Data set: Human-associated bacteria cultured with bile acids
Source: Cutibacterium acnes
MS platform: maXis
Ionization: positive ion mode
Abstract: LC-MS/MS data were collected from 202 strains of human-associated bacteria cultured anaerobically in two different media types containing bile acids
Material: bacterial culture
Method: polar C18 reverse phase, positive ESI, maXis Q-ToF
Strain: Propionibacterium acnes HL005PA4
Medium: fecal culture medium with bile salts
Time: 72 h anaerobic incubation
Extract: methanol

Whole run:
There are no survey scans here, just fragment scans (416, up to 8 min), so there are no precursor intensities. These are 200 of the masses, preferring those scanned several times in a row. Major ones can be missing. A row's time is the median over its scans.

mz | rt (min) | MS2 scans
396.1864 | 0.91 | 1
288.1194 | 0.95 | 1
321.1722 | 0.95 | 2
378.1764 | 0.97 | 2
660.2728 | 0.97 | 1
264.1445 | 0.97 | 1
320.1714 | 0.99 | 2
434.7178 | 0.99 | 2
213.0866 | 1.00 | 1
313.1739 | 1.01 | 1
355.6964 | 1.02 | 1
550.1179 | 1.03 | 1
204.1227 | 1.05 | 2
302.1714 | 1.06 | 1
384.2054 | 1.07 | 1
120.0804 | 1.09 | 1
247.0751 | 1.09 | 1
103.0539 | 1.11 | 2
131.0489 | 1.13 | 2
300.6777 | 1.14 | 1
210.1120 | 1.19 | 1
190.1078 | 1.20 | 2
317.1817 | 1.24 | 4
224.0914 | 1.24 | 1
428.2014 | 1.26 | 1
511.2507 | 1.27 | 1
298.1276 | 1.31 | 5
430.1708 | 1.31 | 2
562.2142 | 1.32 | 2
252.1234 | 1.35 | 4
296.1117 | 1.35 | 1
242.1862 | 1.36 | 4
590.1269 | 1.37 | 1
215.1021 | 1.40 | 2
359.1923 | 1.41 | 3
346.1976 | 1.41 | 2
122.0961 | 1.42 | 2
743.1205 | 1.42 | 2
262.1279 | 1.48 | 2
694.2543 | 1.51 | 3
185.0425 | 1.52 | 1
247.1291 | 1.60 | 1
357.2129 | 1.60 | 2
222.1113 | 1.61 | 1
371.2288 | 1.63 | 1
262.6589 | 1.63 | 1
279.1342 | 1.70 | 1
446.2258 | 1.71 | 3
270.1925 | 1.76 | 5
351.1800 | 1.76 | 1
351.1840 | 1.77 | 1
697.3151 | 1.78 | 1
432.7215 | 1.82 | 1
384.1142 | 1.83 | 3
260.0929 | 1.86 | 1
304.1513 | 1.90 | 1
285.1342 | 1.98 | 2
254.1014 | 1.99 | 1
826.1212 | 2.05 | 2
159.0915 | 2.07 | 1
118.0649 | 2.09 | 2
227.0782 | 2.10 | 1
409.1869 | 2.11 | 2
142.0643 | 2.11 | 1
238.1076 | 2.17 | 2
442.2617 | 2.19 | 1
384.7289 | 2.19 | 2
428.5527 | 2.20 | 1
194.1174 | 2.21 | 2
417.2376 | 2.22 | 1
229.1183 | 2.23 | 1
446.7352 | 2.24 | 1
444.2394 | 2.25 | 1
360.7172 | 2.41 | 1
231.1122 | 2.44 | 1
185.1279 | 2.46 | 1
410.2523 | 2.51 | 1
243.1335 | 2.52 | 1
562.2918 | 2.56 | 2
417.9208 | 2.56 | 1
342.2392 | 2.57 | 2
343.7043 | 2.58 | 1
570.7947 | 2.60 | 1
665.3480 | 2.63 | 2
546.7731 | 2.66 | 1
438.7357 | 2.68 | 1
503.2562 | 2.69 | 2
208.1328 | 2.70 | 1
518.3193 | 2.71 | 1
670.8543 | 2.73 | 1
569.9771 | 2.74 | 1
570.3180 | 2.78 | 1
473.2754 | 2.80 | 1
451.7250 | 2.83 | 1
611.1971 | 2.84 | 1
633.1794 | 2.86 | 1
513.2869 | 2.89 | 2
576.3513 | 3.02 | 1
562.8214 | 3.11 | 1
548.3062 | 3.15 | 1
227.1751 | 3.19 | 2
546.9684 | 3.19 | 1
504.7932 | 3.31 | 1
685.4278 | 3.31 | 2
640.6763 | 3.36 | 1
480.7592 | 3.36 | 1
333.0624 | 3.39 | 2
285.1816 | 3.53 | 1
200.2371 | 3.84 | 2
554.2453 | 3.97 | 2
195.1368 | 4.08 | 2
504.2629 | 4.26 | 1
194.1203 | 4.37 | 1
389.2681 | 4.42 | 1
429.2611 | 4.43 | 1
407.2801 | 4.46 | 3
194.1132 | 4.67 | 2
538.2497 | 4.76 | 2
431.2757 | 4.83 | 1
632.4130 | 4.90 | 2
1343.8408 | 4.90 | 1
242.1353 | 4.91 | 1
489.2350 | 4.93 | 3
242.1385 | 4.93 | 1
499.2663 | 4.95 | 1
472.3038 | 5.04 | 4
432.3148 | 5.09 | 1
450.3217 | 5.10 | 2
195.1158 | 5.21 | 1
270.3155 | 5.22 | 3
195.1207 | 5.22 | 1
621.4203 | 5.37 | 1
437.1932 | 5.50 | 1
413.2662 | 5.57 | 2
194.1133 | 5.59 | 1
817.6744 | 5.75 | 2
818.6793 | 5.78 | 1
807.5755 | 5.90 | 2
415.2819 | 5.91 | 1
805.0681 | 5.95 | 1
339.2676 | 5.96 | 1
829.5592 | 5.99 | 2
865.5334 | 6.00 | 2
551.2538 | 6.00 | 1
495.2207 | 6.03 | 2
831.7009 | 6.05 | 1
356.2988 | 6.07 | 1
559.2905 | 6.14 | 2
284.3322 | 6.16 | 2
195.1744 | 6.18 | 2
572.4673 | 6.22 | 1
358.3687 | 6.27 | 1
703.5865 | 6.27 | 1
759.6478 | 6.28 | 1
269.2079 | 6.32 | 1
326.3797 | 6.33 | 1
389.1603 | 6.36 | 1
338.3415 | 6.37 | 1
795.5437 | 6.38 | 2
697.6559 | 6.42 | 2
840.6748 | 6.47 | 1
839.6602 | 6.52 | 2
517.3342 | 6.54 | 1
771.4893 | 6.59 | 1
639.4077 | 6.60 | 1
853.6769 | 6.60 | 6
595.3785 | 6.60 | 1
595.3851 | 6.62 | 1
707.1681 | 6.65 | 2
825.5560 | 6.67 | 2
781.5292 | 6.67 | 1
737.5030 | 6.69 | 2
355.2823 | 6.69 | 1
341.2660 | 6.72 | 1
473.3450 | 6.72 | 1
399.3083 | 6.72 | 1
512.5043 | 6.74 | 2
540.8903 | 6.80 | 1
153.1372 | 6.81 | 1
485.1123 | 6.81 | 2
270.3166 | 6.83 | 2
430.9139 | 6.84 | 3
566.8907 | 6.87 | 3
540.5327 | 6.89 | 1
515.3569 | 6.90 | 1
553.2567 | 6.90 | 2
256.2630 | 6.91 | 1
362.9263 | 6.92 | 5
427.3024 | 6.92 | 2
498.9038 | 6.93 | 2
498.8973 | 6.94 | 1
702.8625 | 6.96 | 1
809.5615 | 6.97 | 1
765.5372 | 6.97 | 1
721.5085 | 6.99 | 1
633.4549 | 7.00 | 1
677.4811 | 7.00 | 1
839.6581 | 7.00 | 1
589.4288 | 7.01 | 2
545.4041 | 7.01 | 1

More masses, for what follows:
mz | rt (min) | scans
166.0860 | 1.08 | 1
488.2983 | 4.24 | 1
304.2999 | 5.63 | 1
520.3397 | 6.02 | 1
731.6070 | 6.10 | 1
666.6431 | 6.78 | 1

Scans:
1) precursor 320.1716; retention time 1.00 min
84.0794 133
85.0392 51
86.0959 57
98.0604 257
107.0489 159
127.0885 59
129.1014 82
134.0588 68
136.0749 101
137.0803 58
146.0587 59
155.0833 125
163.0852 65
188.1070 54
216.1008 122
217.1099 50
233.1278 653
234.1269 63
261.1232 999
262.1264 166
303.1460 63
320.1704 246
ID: Tentatively N=C(N)NCCCC1NC(=O)C(Cc2ccc(O)cc2)NC1=O or a related isomer (C15H21N5O3, [M+H]+). Confidence 0.64.

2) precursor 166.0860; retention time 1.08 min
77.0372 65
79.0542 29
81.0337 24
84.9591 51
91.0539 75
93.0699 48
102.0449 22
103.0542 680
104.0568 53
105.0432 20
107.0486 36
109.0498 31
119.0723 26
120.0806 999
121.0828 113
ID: Neutral formula C9H11NO2 ([M+H]+); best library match Phenylalanine, SMILES O=C(O)C(N)Cc1ccccc1.

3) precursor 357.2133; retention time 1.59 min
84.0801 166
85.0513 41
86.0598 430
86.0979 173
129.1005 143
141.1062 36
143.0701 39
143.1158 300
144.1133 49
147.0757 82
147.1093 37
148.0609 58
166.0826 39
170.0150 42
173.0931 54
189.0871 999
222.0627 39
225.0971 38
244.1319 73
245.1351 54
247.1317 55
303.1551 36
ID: Tentatively Ile-Pro-Gln, CCC(C)C(N)C(=O)N1CCCC1C(=O)NC(CCC(N)=O)C(=O)O or a related isomer (C16H28N4O5, [M+H]+). This scan alone may not settle the call. Confidence 0.52.
Ranked candidates for C16H28N4O5 [M+H]+:
  35% Ile-Pro-Gln, CCC(C)C(N)C(=O)N1CCCC1C(=O)NC(CCC(N)=O)C(=O)O
  18% Leu-Pro-Gln, CC(C)CC(N)C(=O)N1CCCC1C(=O)NC(CCC(N)=O)C(=O)O
  47% other

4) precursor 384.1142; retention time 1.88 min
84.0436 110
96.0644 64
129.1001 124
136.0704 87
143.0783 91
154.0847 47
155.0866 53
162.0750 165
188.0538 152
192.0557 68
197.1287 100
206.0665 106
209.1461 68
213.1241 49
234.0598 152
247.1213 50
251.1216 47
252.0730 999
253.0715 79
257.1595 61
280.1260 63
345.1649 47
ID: [M+H]+ of C14H17N5O8; probably S-N6-succinyladenosine, O=C(O)CC(Nc1ncnc2c1ncn2C1OC(CO)C(O)C1O)C(=O)O or a near isomer. Confidence 0.74.
Ranked candidates for C14H17N5O8 [M+H]+:
  49% S-N6-succinyladenosine, O=C(O)CC(Nc1ncnc2c1ncn2C1OC(CO)C(O)C1O)C(=O)O
  51% other

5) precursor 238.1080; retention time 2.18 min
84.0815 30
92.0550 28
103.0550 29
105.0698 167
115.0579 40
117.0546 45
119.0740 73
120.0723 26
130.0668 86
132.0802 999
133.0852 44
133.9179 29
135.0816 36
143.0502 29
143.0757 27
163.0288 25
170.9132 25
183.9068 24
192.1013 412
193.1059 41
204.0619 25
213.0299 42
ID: Tentatively 2-[(2-methoxyacetyl)amino]-3-phenylpropanoic acid, COCC(=O)NC(Cc1ccccc1)C(=O)O or a related isomer (C12H15NO4, [M+H]+). Confidence 0.51. Class: Carboxylic acids and derivatives.
Ranked candidates for C12H15NO4 [M+H]+:
  34% 2-[(2-methoxyacetyl)amino]-3-phenylpropanoic acid, COCC(=O)NC(Cc1ccccc1)C(=O)O
  5% N-lactoyl-phenylalanine, CC(O)C(=O)NC(Cc1ccccc1)C(=O)O
  61% other

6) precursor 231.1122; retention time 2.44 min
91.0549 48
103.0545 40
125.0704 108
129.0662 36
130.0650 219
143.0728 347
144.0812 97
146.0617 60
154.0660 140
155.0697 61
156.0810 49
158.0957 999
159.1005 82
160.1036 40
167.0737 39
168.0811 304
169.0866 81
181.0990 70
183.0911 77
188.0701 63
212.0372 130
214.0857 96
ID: [M+H]+ of C13H14N2O2. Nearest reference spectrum Tetrahydroharman-3-carboxylic acid, CC1NC(C(=O)O)Cc2c1[nH]c1ccccc21; the fit is partial, so an isomer is as likely.

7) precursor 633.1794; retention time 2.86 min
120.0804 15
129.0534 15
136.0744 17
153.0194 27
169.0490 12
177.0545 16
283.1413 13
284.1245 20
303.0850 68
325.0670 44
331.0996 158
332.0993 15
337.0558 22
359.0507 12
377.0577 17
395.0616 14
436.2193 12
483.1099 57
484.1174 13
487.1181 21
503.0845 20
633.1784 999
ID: [M+Na]+ of C28H34O15; probably Hesperidin, COc1ccc(C2CC(=O)c3c(O)cc(OC4OC(COC5OC(C)C(O)C(O)C5O)C(O)C(O)C4O)cc3O2)cc1O or a near isomer. Confidence 0.87. Class: Flavonoids.
Ranked candidates for C28H34O15 [M+Na]+:
  30% Hesperidin, COc1ccc(C2CC(=O)c3c(O)cc(OC4OC(COC5OC(C)C(O)C(O)C5O)C(O)C(O)C4O)cc3O2)cc1O
  10% Neohesperidin, COc1ccc(C2CC(=O)c3c(O)cc(OC4OC(CO)C(O)C(O)C4OC4OC(C)C(O)C(O)C4O)cc3O2)cc1O
  4% COc1cc(C2CC(=O)c3c(O)cc(OC4OC(CO)C(O)C(O)C4OC4OC(C)C(O)C(O)C4O)cc3O2)ccc1O
  56% other

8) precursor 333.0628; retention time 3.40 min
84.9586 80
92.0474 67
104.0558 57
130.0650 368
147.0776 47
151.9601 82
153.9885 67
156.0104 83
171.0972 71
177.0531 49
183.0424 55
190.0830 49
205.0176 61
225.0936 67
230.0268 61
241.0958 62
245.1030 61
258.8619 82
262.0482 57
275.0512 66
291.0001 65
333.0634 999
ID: [M+Na]+ of C12H14N4O4S; probably Sulfadimethoxine, COc1cc(NS(=O)(=O)c2ccc(N)cc2)nc(OC)n1 or a near isomer. This ion alone may not settle the call. Confidence 0.73.

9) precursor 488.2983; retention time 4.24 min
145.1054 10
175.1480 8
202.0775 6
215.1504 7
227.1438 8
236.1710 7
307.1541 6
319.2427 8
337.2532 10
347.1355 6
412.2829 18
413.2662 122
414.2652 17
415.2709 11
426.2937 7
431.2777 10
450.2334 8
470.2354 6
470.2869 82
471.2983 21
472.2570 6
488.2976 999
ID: Tentatively glycocholic acid, CC(CCC(=O)NCC(=O)O)C1CCC2C3C(O)CC4CC(O)CCC4(C)C3CC(O)C12C or a related isomer (C26H43NO6, [M+Na]+). This scan alone may not settle the call. Confidence 0.54.

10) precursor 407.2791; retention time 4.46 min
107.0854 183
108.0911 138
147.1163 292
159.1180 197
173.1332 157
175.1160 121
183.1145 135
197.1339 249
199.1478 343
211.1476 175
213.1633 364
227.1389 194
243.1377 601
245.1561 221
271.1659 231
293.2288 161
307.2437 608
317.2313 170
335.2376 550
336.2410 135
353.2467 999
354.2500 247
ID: Level 3: C24H38O5 | [M+H]+ | 3-alpha-7-beta-12-keto or isomer | C12CC(O)CCC1(C)C1CC(=O)C3(C)C(C(C)CCC(=O)O)CCC3C1C(O)C2

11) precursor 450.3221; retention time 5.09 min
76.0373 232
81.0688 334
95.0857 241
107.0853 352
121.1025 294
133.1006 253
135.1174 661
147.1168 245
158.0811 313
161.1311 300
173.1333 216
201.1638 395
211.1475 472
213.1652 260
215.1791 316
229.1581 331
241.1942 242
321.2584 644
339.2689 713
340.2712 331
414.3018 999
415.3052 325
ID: Tentative: Glycoursodeoxycholic acid (C26H43NO5, [M+H]+), CC(CCC(=O)NCC(=O)O)C1CCC2C3C(O)CC4CC(O)CCC4(C)C3CCC12C, or a close isomer. Alternative with the same formula: glycodeoxycholic acid (CC(CCC(=O)NCC(=O)O)C1CCC2C3CCC4CC(O)CCC4(C)C3CC(O)C12C).

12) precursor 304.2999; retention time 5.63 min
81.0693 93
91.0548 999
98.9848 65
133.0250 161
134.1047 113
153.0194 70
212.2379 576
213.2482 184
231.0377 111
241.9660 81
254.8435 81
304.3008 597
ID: [M]+ of C21H38N; probably Benzododecinium, CCCCCCCCCCCC[N+](C)(C)Cc1ccccc1 or a near isomer. This scan alone may not settle the call. Confidence 0.90.

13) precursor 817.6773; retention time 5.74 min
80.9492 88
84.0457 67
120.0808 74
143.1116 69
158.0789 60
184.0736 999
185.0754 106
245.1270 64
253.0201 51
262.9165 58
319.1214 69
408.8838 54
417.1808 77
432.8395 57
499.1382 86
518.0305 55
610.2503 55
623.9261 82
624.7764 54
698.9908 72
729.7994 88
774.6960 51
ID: A weak lead: PC O-38:2, C46H90NO7P, [M+NH4]+. Confidence 0.58.

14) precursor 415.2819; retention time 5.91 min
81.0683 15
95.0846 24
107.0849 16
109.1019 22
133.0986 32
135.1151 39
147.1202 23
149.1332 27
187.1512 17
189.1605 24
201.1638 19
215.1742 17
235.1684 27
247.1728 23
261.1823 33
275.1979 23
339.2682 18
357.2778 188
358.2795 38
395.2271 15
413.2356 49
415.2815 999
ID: Level 3: C24H40O4 | [M+Na]+ | ChenoDeoxyCholic acid or isomer | CC(CCC(=O)O)C1CCC2C3C(O)CC4CC(O)CCC4(C)C3CCC12C Ambiguous: CC(CCC(=O)O)C1CCC2C3CCC4C(O)C(O)CCC4(C)C3CCC12C fits too.

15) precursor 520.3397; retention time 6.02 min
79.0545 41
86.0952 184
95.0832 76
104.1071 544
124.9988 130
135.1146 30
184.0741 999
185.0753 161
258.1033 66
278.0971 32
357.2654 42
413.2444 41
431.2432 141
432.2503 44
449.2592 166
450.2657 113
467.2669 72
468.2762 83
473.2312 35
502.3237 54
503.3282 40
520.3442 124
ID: [M+H]+ of LPC 18:2, C26H50NO7P (rule-based lipid annotation).

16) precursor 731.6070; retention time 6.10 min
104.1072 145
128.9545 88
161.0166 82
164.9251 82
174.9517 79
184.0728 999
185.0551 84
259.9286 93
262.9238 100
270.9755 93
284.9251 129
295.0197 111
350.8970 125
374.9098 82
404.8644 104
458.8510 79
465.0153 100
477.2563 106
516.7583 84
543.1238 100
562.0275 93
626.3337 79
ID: [M+H]+ of SM 36:1;O2, C41H83N2O6P (rule-based lipid annotation).

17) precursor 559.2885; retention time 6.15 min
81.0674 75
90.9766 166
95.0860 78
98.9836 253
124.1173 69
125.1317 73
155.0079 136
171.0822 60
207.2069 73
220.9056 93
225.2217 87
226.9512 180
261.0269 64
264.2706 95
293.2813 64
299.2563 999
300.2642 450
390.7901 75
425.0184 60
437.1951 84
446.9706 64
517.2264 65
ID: A weak lead: LPI 15:0, C24H47O12P, [M+H]+. This scan alone may not settle the call. Confidence 0.54.

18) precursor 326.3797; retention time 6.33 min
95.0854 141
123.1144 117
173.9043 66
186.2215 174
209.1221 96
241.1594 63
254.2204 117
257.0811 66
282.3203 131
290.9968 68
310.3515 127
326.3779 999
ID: Tentatively Didecyl-dimethylammonium, CCCCCCCCCC[N+](C)(C)CCCCCCCCCC or a related isomer (C22H48N, [M]+).

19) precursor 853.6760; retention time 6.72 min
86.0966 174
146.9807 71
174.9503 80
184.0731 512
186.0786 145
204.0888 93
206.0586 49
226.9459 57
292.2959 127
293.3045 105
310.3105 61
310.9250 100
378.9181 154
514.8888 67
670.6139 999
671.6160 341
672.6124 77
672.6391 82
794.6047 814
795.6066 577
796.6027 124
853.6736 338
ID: Likely the lipid SM 42:1;O3 (C47H95N2O7P, [M+Na]+). Confidence 0.88.

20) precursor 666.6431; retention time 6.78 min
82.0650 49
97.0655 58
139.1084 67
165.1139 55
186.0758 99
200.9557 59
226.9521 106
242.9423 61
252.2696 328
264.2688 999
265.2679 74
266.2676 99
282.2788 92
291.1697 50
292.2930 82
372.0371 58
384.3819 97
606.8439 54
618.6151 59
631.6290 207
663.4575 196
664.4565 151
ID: A weak lead: Cer 42:1;O3, C42H83NO4, [M+H]+. Confidence 0.58.

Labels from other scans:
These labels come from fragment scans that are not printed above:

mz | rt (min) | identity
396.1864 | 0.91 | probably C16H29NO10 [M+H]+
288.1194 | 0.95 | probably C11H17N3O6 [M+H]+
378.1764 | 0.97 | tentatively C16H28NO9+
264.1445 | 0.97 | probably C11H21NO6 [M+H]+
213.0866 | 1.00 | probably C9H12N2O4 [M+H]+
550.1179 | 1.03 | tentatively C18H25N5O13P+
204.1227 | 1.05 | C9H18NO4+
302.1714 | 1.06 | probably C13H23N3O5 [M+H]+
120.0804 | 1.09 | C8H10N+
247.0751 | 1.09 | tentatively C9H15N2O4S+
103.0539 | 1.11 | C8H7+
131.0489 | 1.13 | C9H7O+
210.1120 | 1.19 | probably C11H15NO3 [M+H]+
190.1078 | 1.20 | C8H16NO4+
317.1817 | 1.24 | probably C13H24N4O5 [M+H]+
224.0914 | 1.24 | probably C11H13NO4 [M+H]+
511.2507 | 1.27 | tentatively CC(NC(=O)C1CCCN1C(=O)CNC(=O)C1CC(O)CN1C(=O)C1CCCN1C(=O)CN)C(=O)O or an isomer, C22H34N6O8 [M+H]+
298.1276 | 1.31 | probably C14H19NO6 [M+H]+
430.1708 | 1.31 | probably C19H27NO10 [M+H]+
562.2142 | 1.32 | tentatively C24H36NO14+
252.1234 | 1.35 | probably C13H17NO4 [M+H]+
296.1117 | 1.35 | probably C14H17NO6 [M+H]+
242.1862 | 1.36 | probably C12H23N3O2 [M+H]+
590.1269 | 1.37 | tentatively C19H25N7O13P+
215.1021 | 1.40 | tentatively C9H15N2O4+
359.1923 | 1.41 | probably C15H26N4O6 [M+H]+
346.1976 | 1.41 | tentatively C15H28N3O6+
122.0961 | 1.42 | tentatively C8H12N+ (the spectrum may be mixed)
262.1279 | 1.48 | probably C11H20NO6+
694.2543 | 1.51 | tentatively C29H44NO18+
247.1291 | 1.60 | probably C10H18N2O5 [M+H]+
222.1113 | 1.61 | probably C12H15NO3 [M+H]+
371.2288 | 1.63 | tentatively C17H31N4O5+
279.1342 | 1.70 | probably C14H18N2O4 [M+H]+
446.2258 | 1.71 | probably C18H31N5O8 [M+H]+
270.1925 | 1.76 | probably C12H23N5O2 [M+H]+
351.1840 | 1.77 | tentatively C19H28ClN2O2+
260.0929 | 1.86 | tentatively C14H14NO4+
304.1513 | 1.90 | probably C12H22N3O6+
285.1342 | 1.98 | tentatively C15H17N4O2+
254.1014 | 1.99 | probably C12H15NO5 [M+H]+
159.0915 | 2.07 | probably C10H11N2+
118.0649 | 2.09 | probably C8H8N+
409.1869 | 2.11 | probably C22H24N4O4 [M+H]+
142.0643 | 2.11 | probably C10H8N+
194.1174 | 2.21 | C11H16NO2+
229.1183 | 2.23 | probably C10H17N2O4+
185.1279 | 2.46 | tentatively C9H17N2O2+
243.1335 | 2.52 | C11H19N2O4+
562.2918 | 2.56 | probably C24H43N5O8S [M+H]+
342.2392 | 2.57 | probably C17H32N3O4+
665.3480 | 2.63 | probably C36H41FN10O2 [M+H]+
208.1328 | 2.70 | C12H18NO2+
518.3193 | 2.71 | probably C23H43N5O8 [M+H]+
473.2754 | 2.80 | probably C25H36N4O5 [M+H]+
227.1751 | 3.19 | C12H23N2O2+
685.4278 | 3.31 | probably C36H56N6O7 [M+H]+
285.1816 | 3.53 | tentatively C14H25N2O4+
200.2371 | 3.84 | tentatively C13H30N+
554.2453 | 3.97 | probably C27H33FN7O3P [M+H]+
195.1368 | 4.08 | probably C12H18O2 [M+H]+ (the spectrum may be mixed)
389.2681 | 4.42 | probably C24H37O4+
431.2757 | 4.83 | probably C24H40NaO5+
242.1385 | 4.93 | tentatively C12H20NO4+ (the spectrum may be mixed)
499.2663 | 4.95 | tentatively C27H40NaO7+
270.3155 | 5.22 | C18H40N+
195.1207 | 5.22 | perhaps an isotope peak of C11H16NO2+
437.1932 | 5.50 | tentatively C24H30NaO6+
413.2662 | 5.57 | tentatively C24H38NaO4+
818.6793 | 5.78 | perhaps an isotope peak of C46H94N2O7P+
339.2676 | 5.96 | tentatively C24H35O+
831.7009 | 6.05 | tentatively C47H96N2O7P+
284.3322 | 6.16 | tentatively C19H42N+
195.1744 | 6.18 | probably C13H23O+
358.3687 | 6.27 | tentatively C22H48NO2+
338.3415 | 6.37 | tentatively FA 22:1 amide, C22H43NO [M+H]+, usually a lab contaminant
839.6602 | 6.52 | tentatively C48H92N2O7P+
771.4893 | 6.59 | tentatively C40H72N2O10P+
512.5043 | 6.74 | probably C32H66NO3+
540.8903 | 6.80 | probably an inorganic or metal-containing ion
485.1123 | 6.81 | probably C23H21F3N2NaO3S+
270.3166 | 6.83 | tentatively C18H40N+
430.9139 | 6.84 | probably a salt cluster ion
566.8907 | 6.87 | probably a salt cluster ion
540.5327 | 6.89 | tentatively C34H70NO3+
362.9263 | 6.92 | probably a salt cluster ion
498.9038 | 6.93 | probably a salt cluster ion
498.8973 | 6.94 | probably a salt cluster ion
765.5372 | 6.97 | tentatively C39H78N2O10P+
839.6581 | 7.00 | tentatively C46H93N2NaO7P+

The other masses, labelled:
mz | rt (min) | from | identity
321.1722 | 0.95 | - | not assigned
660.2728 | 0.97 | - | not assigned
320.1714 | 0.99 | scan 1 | tentatively N=C(N)NCCCC1NC(=O)C(Cc2ccc(O)cc2)NC1=O or an isomer, C15H21N5O3 [M+H]+
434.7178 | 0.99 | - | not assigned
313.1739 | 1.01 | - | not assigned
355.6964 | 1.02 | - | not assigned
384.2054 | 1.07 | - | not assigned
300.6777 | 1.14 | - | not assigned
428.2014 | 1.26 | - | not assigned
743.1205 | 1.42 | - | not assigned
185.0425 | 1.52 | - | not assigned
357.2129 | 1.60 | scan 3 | tentatively Ile-Pro-Gln or an isomer, C16H28N4O5 [M+H]+
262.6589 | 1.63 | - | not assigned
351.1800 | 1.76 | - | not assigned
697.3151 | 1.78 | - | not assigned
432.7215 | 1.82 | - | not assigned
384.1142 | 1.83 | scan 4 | likely S-N6-succinyladenosine or an isomer, C14H17N5O8 [M+H]+
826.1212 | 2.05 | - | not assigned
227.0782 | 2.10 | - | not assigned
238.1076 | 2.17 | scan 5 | tentatively 2-[(2-methoxyacetyl)amino]-3-phenylpropanoic acid or an isomer, C12H15NO4 [M+H]+
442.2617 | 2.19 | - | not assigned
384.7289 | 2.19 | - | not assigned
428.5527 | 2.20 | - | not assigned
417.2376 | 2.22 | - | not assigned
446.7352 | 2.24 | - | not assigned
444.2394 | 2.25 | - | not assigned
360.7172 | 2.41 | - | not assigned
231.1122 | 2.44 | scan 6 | tentatively Tetrahydroharman-3-carboxylic acid or an isomer, C13H14N2O2 [M+H]+
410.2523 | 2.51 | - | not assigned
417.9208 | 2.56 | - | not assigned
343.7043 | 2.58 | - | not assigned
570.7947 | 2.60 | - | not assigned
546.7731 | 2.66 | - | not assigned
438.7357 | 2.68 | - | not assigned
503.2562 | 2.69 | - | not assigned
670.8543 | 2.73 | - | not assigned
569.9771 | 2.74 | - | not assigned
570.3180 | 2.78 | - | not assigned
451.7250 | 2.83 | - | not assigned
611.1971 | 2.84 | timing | probably [M+H]+ of the molecule that gives 633.1794 (likely Hesperidin or an isomer)
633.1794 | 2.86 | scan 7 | likely Hesperidin or an isomer, C28H34O15 [M+Na]+
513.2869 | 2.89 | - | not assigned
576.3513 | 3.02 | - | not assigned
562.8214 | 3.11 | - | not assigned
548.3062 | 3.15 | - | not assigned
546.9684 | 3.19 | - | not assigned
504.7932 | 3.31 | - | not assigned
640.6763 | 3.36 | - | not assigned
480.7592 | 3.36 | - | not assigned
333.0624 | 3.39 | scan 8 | likely Sulfadimethoxine or an isomer, C12H14N4O4S [M+Na]+, often an added standard
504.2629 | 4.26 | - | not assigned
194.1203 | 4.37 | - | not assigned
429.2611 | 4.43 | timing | probably [M+Na]+ of the molecule that gives 407.2801 (tentatively 3-alpha-7-beta-12-keto or an isomer)
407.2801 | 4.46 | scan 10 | tentatively 3-alpha-7-beta-12-keto or an isomer, C24H38O5 [M+H]+
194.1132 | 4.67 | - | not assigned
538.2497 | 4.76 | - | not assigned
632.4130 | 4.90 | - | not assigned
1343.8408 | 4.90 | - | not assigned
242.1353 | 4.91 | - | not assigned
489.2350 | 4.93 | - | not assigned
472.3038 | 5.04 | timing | probably [M+Na]+ of the molecule that gives 450.3217 (tentatively Glycoursodeoxycholic acid or an isomer)
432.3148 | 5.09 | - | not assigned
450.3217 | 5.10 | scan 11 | tentatively Glycoursodeoxycholic acid or an isomer, C26H43NO5 [M+H]+
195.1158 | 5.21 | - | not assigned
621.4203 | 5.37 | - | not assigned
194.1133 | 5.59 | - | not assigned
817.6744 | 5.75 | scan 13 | tentatively PC O-38:2, C46H90NO7P [M+NH4]+
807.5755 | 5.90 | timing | probably [2M+Na]+ of the molecule that gives 415.2819 (tentatively ChenoDeoxyCholic acid or an isomer)
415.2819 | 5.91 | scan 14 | tentatively ChenoDeoxyCholic acid or an isomer, C24H40O4 [M+Na]+
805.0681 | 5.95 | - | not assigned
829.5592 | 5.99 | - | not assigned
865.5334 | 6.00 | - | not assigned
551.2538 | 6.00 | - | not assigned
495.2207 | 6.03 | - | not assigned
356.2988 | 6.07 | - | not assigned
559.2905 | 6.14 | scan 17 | tentatively LPI 15:0, C24H47O12P [M+H]+
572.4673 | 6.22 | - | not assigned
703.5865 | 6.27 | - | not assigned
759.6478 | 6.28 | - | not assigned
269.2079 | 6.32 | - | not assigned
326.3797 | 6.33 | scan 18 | tentatively Didecyl-dimethylammonium or an isomer, C22H48N [M]+, usually a lab contaminant
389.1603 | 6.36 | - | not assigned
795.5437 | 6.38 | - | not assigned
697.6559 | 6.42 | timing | probably [2M+Na]+ of the molecule that gives 338.3415 (tentatively FA 22:1 amide), usually a lab contaminant
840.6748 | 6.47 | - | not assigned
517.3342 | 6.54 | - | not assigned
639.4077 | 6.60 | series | likely an ethoxylated polymer, one of a series 44.026 Da apart in neutral mass
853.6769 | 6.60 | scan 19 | likely SM 42:1;O3, C47H95N2O7P [M+Na]+
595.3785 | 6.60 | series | likely an ethoxylated polymer, one of a series 44.026 Da apart in neutral mass
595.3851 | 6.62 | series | likely an ethoxylated polymer, one of a series 44.026 Da apart in neutral mass
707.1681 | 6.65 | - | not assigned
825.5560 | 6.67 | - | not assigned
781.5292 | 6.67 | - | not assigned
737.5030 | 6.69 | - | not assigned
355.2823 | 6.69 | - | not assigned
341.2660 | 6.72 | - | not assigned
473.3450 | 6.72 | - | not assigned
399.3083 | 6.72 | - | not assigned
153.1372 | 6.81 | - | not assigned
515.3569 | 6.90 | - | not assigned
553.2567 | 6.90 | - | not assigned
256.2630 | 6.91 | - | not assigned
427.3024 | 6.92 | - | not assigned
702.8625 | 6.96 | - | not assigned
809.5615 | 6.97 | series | likely an ethoxylated polymer, one of a series 44.026 Da apart in neutral mass
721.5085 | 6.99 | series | likely an ethoxylated polymer, one of a series 44.026 Da apart in neutral mass
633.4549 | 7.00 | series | likely an ethoxylated polymer, one of a series 44.026 Da apart in neutral mass
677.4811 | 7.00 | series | likely an ethoxylated polymer, one of a series 44.026 Da apart in neutral mass
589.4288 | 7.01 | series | likely an ethoxylated polymer, one of a series 44.026 Da apart in neutral mass
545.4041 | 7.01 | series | likely an ethoxylated polymer, one of a series 44.026 Da apart in neutral mass
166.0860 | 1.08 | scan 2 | putatively Phenylalanine, C9H11NO2 [M+H]+
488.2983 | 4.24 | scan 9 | tentatively glycocholic acid or an isomer, C26H43NO6 [M+Na]+
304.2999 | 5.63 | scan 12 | likely Benzododecinium or an isomer, C21H38N [M]+, usually a lab contaminant
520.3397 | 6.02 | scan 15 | LPC 18:2, C26H50NO7P [M+H]+
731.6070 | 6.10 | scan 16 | SM 36:1;O2, C41H83N2O6P [M+H]+
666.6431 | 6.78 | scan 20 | tentatively Cer 42:1;O3, C42H83NO4 [M+H]+

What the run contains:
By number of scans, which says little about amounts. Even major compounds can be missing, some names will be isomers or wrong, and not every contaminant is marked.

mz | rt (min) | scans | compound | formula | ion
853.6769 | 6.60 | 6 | likely SM 42:1;O3 | C47H95N2O7P | [M+Na]+
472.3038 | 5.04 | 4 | tentatively Glycoursodeoxycholic acid or an isomer | C26H43NO5 | probably [M+Na]+
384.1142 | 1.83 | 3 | likely S-N6-succinyladenosine or an isomer | C14H17N5O8 | [M+H]+
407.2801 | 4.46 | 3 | tentatively 3-alpha-7-beta-12-keto or an isomer | C24H38O5 | [M+H]+
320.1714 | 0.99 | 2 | tentatively N=C(N)NCCCC1NC(=O)C(Cc2ccc(O)cc2)NC1=O or an isomer | C15H21N5O3 | [M+H]+
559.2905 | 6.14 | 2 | tentatively LPI 15:0 | C24H47O12P | [M+H]+
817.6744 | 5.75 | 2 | tentatively PC O-38:2 | C46H90NO7P | [M+NH4]+
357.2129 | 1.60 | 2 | tentatively Ile-Pro-Gln or an isomer | C16H28N4O5 | [M+H]+
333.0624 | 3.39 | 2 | likely Sulfadimethoxine or an isomer, often an added standard | C12H14N4O4S | [M+Na]+
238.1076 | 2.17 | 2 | tentatively 2-[(2-methoxyacetyl)amino]-3-phenylpropanoic acid or an isomer | C12H15NO4 | [M+H]+
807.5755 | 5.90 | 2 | tentatively ChenoDeoxyCholic acid or an isomer | C24H40O4 | probably [2M+Na]+
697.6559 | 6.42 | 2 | tentatively FA 22:1 amide, usually a lab contaminant | C22H43NO | probably [2M+Na]+
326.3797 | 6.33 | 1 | tentatively Didecyl-dimethylammonium or an isomer, usually a lab contaminant | C22H48N | [M]+
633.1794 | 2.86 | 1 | likely Hesperidin or an isomer | C28H34O15 | [M+Na]+
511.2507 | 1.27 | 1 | tentatively CC(NC(=O)C1CCCN1C(=O)CNC(=O)C1CC(O)CN1C(=O)C1CCCN1C(=O)CN)C(=O)O or an isomer | C22H34N6O8 | [M+H]+
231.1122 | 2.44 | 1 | tentatively Tetrahydroharman-3-carboxylic acid or an isomer | C13H14N2O2 | [M+H]+
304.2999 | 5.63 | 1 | likely Benzododecinium or an isomer, usually a lab contaminant | C21H38N | [M]+
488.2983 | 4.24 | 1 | tentatively glycocholic acid or an isomer | C26H43NO6 | [M+Na]+
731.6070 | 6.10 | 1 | SM 36:1;O2 | C41H83N2O6P | [M+H]+
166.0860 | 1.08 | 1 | putatively Phenylalanine | C9H11NO2 | [M+H]+
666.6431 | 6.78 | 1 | tentatively Cer 42:1;O3 | C42H83NO4 | [M+H]+
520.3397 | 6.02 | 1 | LPC 18:2 | C26H50NO7P | [M+H]+